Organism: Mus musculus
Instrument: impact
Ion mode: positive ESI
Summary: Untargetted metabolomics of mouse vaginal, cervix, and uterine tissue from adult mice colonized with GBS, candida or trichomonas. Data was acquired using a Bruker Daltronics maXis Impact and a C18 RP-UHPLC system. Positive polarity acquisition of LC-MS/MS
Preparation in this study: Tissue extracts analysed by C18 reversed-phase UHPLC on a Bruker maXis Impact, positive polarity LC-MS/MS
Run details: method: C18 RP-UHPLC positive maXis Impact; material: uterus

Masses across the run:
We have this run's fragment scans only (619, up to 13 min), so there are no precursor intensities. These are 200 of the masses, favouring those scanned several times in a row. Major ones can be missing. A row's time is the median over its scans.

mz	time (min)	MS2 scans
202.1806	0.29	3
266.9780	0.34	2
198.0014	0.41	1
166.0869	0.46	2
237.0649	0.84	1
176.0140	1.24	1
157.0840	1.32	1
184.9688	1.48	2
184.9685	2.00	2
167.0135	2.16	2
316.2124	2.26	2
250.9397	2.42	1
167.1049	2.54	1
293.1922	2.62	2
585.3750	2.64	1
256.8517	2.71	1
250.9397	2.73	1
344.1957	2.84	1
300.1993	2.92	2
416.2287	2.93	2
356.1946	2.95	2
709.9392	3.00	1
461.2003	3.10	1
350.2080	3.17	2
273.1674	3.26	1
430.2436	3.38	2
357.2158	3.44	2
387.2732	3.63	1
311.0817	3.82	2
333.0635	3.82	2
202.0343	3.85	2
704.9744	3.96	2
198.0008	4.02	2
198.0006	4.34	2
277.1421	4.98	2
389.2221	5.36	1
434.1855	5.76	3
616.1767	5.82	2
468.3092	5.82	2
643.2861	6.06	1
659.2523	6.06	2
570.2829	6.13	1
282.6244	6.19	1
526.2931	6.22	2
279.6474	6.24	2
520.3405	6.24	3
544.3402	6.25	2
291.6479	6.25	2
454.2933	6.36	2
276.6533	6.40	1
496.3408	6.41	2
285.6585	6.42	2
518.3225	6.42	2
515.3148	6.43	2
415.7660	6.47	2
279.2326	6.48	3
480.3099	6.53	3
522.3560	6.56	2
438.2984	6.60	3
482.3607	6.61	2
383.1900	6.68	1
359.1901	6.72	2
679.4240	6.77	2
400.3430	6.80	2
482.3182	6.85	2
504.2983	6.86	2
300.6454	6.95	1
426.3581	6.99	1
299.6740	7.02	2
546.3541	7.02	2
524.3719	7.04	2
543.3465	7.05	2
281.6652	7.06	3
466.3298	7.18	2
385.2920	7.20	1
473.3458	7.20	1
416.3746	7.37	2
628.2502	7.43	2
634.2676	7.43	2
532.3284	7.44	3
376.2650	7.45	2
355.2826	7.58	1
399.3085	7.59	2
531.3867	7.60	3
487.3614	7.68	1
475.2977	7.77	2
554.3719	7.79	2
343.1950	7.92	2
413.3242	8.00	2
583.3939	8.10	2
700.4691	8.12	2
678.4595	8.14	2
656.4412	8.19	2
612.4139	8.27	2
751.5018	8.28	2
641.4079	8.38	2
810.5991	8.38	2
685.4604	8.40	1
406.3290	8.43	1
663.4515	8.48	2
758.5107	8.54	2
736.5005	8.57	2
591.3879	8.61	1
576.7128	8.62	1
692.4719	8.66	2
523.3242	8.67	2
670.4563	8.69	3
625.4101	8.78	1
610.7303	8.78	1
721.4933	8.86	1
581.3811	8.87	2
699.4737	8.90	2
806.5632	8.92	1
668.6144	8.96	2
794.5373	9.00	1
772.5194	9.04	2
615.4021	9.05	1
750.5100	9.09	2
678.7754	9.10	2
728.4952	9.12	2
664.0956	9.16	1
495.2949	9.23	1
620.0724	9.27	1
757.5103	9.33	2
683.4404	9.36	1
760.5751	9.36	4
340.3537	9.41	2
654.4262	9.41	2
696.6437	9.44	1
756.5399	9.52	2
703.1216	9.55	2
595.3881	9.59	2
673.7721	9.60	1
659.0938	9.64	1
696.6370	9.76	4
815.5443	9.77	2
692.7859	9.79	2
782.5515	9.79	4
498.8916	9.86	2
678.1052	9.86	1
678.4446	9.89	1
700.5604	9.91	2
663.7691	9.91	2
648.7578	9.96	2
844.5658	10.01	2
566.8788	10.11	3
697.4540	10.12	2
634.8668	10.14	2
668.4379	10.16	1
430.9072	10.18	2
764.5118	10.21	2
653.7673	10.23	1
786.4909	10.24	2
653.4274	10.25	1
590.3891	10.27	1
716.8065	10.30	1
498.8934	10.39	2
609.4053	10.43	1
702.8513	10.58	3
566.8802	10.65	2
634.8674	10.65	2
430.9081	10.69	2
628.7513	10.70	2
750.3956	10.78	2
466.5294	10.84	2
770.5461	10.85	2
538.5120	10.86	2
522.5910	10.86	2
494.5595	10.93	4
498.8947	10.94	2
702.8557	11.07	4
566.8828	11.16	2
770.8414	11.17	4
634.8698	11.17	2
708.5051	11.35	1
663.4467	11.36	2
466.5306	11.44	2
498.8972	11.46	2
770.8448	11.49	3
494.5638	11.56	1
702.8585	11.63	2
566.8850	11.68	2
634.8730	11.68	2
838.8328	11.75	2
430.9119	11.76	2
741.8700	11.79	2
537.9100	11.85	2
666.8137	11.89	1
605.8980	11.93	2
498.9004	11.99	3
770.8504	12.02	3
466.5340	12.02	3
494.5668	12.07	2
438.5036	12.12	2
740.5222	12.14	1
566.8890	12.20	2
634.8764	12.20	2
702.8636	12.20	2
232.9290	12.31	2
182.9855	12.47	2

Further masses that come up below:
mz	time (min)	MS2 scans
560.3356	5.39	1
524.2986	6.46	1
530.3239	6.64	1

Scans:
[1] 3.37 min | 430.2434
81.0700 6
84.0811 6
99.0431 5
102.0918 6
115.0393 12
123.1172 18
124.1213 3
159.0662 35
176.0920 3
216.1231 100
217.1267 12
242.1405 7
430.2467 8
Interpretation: [M+H]+ of C21H35NO8, probably COC(=O)CCC(=O)OCCN1C(C)(C)CC(OC(=O)CCC(=O)OC)CC1(C)C. Class: Carboxylic acids and derivatives.
Ranked candidates for C21H35NO8 [M+H]+: COC(=O)CCC(=O)OCCN1C(C)(C)CC(OC(=O)CCC(=O)OC)CC1(C)C 78%; something else 22%
Fragment ions: 430.2467 precursor; 216.1231 C10H18NO4+; 159.0662 C7H11O4+ (piece *CCOC(=O)CCC(=O)OC); 123.1172 C9H15+; 115.0393 C5H7O3+ (piece *C(=O)CCC(=O)OC); 102.0918 C5H12NO+; 84.0811 C5H10N+ tetrahydropyridinium (piperidine type); 81.0700 C6H9+

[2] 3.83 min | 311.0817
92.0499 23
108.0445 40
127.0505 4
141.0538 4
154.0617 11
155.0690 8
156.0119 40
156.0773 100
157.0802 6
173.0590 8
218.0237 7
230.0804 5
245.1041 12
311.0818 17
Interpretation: [M+H]+, C12H14N4O4S, COc1cc(NS(=O)(=O)c2ccc(N)cc2)nc(OC)n1, Sulfadimethoxine [level 2] Ambiguous: Sulfadoxine (COc1ncnc(NS(=O)(=O)c2ccc(N)cc2)c1OC) fits too. Compound class: Benzenoids / Benzene and substituted derivatives.
Fragment ions: 311.0818 precursor; 245.1041 C12H13N4O2+ (H2O2S lost); 218.0237 C6H8N3O4S+ (C6H7N lost); 156.0773 C6H10N3O2+; 156.0119 C6H6NO2S+; 154.0617 C6H8N3O2+; 127.0505 C5H7N2O2+; 108.0445 C6H6NO+; 92.0499 C6H6N+

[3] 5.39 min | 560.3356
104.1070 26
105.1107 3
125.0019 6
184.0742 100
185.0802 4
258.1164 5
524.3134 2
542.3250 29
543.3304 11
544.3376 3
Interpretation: Probably LPC 20:4;O, C28H50NO8P, as [M+H]+.
Fragment ions: 542.3250 C28H49NO7P+ (H2O lost); 184.0742 C5H15NO4P+; 104.1070 C5H14NO+

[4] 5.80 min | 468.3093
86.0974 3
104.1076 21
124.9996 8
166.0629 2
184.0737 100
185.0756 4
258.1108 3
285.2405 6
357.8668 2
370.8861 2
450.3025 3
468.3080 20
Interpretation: [M+H]+ of LPC 14:0, C22H46NO7P (rule-based lipid annotation). Branching and the place of the chain on the backbone are not determined.
Fragment ions: 468.3080 precursor; 184.0737 C5H15NO4P+; 124.9996 C2H6O4P+; 104.1076 C5H14NO+

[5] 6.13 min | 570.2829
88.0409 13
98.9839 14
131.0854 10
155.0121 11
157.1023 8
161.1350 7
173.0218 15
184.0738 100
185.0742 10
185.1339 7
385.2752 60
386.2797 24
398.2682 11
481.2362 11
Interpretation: Probably LPS 22:6, C28H44NO9P, as [M+H]+.
Fragment ions: 481.2362 C25H38O7P+ (C3H7NO2 lost); 385.2752 C25H37O3+; 185.1339 C14H17+; 184.0738 C5H15NO4P+; 173.0218 C3H10O6P+; 157.1023 C12H13+; 131.0854 C10H11+; 98.9839 H4O4P+

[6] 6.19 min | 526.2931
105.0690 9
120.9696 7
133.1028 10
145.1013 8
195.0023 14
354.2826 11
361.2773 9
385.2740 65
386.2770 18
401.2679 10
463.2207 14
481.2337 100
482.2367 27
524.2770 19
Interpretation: [M+H]+ of LPE 22:6, C27H44NO7P (rule-based lipid annotation). Double-bond position and branching are not determined.
Fragment ions: 385.2740 C25H37O3+; 145.1013 C11H13+; 120.9696 C2H2O4P+

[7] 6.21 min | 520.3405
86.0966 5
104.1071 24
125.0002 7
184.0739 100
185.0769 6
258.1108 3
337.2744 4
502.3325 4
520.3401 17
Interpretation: [M+H]+ of LPC 18:2, C26H50NO7P (rule-based lipid annotation). The chain is known only by its carbons and double bonds.
Fragment ions: 520.3401 precursor; 337.2744 C21H37O3+; 184.0739 C5H15NO4P+; 125.0002 C2H6O4P+; 104.1071 C5H14NO+; 86.0966 C5H12N+

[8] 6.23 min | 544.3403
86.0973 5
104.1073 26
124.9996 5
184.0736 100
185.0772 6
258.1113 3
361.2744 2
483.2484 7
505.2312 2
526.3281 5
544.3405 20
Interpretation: [M+H]+ of LPC 20:4, C28H50NO7P (rule-based lipid annotation). The chain is known only by its carbons and double bonds.
Fragment ions: 544.3405 precursor; 184.0736 C5H15NO4P+; 124.9996 C2H6O4P+; 104.1073 C5H14NO+; 86.0973 C5H12N+

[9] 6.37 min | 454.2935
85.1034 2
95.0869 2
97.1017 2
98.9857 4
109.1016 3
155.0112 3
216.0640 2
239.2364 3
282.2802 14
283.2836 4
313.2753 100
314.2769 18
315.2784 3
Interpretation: Level 3: LPE 16:0 | C21H44NO7P | [M+H]+. The spectrum gives chain length, not branching or attachment site.
Fragment ions: 313.2753 C19H37O3+; 282.2802 C18H36NO+

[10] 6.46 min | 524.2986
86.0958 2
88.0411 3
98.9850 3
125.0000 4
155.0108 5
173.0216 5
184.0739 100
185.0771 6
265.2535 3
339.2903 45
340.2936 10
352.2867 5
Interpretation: Lipid LPS 18:1 (C24H46NO9P, [M+H]+); chains and positions are not fixed.
Fragment ions: 339.2903 C21H39O3+; 184.0739 C5H15NO4P+; 173.0216 C3H10O6P+; 155.0108 C3H8O5P+; 125.0000 C2H6O4P+

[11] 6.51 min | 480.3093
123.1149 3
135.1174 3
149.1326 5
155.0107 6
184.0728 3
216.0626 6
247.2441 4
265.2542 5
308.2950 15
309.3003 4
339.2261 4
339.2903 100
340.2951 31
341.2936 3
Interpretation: Lipid: LPE 18:1 (C23H46NO7P, [M+H]+).
Fragment ions: 339.2903 C21H39O3+; 308.2950 C20H38NO+; 265.2542 C18H33O+; 155.0107 C3H8O5P+; 149.1326 C11H17+

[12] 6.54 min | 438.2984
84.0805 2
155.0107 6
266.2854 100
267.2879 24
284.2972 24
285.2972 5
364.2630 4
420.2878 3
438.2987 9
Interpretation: Lipid LPE O-16:1 (C21H44NO6P, [M+H]+), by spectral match. (ether lysophosphatidylethanolamine).
Fragment ions: 438.2987 precursor; 420.2878 C21H43NO5P+ (H2O lost); 364.2630 C18H39NO4P+ (C3H6O2 lost); 266.2854 C18H36N+; 155.0107 C3H8O5P+; 84.0805 C5H10N+

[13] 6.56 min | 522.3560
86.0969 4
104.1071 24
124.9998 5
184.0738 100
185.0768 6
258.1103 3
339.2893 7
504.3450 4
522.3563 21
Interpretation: Level 3: LPC 18:1 | C26H52NO7P | [M+H]+. Double-bond position and branching are not determined.
Fragment ions: 522.3563 precursor; 339.2893 C21H39O3+; 184.0738 C5H15NO4P+; 124.9998 C2H6O4P+; 104.1071 C5H14NO+

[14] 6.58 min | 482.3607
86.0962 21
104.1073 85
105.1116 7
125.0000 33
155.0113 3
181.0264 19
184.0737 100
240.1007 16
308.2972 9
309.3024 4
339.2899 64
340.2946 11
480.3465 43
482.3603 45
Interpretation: Tentative: LPC O-16:0 (C24H52NO6P, [M+H]+). Belongs to ether lysophosphatidylcholine.
Fragment ions: 482.3603 precursor; 184.0737 C5H15NO4P+; 125.0000 C2H6O4P+; 104.1073 C5H14NO+; 86.0962 C5H12N+

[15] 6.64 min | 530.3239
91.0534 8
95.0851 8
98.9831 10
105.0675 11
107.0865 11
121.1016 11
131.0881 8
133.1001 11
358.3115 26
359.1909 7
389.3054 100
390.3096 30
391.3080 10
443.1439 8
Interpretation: lysophosphatidylethanolamine; LPE 22:4; C27H48NO7P; [M+H]+. The chain is known only by its carbons and double bonds.
Fragment ions: 389.3054 C25H41O3+; 358.3115 C24H40NO+; 121.1016 C9H13+; 107.0865 C8H11+; 95.0851 C7H11+

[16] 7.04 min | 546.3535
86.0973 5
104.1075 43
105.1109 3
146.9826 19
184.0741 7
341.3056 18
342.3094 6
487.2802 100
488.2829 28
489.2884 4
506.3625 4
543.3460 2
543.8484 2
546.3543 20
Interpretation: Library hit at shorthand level: LPC 18:0 | C26H54NO7P | [M+Na]+. Branching and the place of the chain on the backbone are not determined. Compound class: lysophosphatidylcholine.
Fragment ions: 546.3543 precursor; 487.2802 C23H45NaO7P+ (C3H9N lost); 341.3056 C21H41O3+; 146.9826 C2H5NaO4P+; 104.1075 C5H14NO+; 86.0973 C5H12N+

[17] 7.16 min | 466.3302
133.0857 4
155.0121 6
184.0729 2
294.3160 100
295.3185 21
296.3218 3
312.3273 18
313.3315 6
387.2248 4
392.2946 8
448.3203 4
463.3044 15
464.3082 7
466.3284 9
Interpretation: Probably LPE O-18:1, C23H48NO6P, as [M+H]+. A better scan would help confirm this.
Fragment ions: 466.3284 precursor; 448.3203 C23H47NO5P+ (H2O lost); 392.2946 C20H43NO4P+ (C3H6O2 lost); 312.3273 C20H42NO+; 294.3160 C20H40N+

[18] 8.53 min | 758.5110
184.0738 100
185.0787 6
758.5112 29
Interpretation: Probably PC 36:7, C44H74NO8P, as [M+H-H2O]+. A better scan would help confirm this.
Fragment ions: 758.5112 precursor; 184.0738 C5H15NO4P+

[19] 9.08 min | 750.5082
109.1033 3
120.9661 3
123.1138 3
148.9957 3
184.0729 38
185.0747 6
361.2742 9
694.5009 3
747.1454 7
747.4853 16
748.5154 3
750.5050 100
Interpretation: PC 34:6, C42H72NO8P, [M+H]+; phosphatidylcholine by its class-specific fragments.
Fragment ions: 750.5050 precursor; 361.2742 C23H37O3+; 184.0729 C5H15NO4P+

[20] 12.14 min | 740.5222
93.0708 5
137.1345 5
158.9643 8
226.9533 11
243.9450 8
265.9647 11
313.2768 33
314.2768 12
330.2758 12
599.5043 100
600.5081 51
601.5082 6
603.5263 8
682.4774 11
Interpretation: Fragments are those of a phosphatidylethanolamine. Mass fits PE 36:4, C41H74NO8P, as [M+H]+. Sum composition; the individual chains are not resolved.
Fragment ions: 599.5043 C39H67O4+; 313.2768 C22H35N+•; 93.0708 C7H9+

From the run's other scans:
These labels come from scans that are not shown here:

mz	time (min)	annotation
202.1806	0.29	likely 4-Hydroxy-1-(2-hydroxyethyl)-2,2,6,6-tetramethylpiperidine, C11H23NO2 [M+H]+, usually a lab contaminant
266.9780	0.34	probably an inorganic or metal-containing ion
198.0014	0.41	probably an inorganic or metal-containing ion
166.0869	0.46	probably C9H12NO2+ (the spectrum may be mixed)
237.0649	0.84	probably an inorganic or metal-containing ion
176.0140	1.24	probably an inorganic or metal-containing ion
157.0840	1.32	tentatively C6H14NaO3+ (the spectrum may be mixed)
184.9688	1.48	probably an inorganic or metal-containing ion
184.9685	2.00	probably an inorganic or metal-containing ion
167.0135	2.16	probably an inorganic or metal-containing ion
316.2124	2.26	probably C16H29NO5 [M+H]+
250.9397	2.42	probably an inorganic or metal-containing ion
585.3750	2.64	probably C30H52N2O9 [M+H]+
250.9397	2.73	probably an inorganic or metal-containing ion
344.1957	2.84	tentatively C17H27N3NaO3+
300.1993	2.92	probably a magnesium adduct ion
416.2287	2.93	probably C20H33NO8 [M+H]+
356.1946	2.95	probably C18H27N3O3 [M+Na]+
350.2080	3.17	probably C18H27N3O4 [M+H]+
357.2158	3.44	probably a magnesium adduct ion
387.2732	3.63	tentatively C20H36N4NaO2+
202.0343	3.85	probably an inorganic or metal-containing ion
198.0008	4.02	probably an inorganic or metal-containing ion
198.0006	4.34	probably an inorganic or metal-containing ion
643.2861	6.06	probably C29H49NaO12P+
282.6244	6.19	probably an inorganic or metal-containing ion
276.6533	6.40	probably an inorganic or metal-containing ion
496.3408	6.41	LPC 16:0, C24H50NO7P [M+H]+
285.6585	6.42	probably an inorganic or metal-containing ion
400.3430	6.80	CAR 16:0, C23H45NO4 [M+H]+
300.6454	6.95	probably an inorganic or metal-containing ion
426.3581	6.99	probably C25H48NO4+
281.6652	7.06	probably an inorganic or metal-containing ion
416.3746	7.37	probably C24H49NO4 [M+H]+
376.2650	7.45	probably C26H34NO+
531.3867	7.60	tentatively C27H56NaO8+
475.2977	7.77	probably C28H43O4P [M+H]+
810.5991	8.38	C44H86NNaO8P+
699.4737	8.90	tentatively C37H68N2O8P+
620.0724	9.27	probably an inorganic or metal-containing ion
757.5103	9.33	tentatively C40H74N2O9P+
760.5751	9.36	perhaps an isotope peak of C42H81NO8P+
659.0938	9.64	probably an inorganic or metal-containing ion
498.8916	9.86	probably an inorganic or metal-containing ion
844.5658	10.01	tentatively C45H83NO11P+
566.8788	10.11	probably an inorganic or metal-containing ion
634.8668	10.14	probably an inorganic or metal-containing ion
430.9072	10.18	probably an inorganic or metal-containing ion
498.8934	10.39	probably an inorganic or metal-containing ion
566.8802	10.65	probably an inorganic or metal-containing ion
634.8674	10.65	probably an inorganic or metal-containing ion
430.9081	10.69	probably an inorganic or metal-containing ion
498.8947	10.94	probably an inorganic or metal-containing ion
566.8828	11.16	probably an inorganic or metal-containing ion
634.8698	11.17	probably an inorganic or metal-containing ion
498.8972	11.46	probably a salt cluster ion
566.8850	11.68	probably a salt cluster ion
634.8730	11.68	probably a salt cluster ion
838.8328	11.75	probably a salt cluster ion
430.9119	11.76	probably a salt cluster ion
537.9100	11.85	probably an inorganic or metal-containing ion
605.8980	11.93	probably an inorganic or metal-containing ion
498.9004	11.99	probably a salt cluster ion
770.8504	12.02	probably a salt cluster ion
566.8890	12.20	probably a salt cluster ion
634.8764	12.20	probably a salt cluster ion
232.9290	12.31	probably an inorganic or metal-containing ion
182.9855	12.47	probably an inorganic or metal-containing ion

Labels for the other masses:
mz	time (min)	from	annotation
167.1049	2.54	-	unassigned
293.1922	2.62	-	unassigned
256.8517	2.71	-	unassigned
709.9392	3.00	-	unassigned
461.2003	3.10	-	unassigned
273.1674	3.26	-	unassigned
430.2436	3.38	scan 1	likely COC(=O)CCC(=O)OCCN1C(C)(C)CC(OC(=O)CCC(=O)OC)CC1(C)C, C21H35NO8 [M+H]+, usually a lab contaminant
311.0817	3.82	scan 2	putatively Sulfadimethoxine or an isomer, C12H14N4O4S [M+H]+, often an added standard
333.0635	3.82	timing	probably [M+Na]+ of the molecule that gives 311.0817 (putatively Sulfadimethoxine or an isomer), often an added standard
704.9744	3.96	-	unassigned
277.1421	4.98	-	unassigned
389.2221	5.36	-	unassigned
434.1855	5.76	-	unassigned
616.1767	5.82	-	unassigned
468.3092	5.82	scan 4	LPC 14:0, C22H46NO7P [M+H]+
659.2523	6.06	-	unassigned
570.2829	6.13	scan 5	likely LPS 22:6, C28H44NO9P [M+H]+
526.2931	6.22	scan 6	LPE 22:6, C27H44NO7P [M+H]+
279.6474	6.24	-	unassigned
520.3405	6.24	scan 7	LPC 18:2, C26H50NO7P [M+H]+
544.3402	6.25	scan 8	LPC 20:4, C28H50NO7P [M+H]+
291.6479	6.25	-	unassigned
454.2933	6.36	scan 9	LPE 16:0, C21H44NO7P [M+H]+
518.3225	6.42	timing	probably [M+Na]+ of the molecule that gives 496.3408 (LPC 16:0)
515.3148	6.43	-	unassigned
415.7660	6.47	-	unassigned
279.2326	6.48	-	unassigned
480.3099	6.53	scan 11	LPE 18:1, C23H46NO7P [M+H]+
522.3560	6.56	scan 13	LPC 18:1, C26H52NO7P [M+H]+
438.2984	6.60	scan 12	putatively LPE O-16:1, C21H44NO6P [M+H]+
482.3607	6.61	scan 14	tentatively LPC O-16:0 or an isomer, C24H52NO6P [M+H]+
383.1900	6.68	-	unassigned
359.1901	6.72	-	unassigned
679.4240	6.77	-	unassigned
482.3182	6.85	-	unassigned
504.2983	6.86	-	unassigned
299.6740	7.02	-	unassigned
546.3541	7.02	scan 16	putatively LPC 18:0, C26H54NO7P [M+Na]+
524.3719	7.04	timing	probably [M+H]+ of the molecule that gives 546.3541 (putatively LPC 18:0)
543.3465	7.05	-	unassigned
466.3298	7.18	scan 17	likely LPE O-18:1, C23H48NO6P [M+H]+
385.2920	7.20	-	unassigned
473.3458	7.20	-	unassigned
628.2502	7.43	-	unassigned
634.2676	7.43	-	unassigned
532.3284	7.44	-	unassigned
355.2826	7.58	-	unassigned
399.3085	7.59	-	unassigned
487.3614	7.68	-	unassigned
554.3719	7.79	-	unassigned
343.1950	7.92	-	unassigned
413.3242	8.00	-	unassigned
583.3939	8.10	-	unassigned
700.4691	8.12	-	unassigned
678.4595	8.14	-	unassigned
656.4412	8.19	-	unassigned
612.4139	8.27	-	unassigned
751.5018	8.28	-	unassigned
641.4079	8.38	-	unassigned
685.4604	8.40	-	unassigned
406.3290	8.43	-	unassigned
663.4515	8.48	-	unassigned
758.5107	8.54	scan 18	likely PC 36:7, C44H74NO8P [M+H-H2O]+
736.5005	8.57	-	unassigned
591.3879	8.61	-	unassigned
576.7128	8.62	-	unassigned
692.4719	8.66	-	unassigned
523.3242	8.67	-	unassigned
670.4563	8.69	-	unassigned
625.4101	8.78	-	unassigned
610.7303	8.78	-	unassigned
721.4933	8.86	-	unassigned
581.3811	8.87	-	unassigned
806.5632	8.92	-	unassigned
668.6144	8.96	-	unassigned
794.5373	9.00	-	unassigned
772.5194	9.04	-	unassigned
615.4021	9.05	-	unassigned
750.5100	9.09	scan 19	PC 34:6, C42H72NO8P [M+H]+
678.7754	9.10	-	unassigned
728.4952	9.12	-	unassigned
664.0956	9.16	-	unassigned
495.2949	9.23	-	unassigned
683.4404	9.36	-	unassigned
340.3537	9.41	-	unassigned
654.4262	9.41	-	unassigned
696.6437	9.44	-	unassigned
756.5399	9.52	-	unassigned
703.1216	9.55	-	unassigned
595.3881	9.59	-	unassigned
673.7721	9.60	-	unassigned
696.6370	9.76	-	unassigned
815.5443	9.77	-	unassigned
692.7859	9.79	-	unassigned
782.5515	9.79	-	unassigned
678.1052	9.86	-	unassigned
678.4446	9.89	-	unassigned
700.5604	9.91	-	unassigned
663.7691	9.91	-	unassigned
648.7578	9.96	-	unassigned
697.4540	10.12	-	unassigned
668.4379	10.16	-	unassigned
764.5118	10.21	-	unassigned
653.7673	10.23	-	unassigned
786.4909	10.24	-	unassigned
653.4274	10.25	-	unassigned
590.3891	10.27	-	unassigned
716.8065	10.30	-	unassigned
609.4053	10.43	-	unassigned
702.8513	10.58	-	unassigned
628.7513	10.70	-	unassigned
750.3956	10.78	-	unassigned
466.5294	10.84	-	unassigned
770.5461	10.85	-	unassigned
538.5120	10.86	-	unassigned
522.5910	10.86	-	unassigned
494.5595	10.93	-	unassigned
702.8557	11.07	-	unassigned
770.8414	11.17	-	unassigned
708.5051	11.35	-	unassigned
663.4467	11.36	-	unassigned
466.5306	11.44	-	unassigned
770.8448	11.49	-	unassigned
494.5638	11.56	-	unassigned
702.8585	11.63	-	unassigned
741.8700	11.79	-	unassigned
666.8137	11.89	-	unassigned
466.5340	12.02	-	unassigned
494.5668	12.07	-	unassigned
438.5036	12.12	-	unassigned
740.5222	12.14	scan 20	PE 36:4, C41H74NO8P [M+H]+
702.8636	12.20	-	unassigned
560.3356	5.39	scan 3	likely LPC 20:4;O, C28H50NO8P [M+H]+
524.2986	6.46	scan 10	LPS 18:1, C24H46NO9P [M+H]+
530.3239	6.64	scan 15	LPE 22:4, C27H48NO7P [M+H]+

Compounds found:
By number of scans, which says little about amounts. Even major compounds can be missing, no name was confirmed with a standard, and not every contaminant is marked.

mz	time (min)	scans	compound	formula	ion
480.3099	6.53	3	LPE 18:1	C23H46NO7P	[M+H]+
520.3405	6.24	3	LPC 18:2	C26H50NO7P	[M+H]+
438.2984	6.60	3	putatively LPE O-16:1	C21H44NO6P	[M+H]+
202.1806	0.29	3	likely 4-Hydroxy-1-(2-hydroxyethyl)-2,2,6,6-tetramethylpiperidine, usually a lab contaminant	C11H23NO2	[M+H]+
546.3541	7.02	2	putatively LPC 18:0	C26H54NO7P	[M+Na]+
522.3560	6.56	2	LPC 18:1	C26H52NO7P	[M+H]+
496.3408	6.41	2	LPC 16:0	C24H50NO7P	[M+H]+
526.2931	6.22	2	LPE 22:6	C27H44NO7P	[M+H]+
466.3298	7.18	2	likely LPE O-18:1	C23H48NO6P	[M+H]+
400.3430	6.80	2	CAR 16:0	C23H45NO4	[M+H]+
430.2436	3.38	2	likely COC(=O)CCC(=O)OCCN1C(C)(C)CC(OC(=O)CCC(=O)OC)CC1(C)C, usually a lab contaminant	C21H35NO8	[M+H]+
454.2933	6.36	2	LPE 16:0	C21H44NO7P	[M+H]+
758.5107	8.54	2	likely PC 36:7	C44H74NO8P	[M+H-H2O]+
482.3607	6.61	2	tentatively LPC O-16:0 or an isomer	C24H52NO6P	[M+H]+
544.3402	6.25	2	LPC 20:4	C28H50NO7P	[M+H]+
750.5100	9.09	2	PC 34:6	C42H72NO8P	[M+H]+
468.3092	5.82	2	LPC 14:0	C22H46NO7P	[M+H]+
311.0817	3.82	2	putatively Sulfadimethoxine or an isomer, often an added standard	C12H14N4O4S	[M+H]+
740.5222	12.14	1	PE 36:4	C41H74NO8P	[M+H]+
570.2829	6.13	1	likely LPS 22:6	C28H44NO9P	[M+H]+
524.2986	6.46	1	LPS 18:1	C24H46NO9P	[M+H]+
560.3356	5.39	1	likely LPC 20:4;O	C28H50NO8P	[M+H]+
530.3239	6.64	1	LPE 22:4	C27H48NO7P	[M+H]+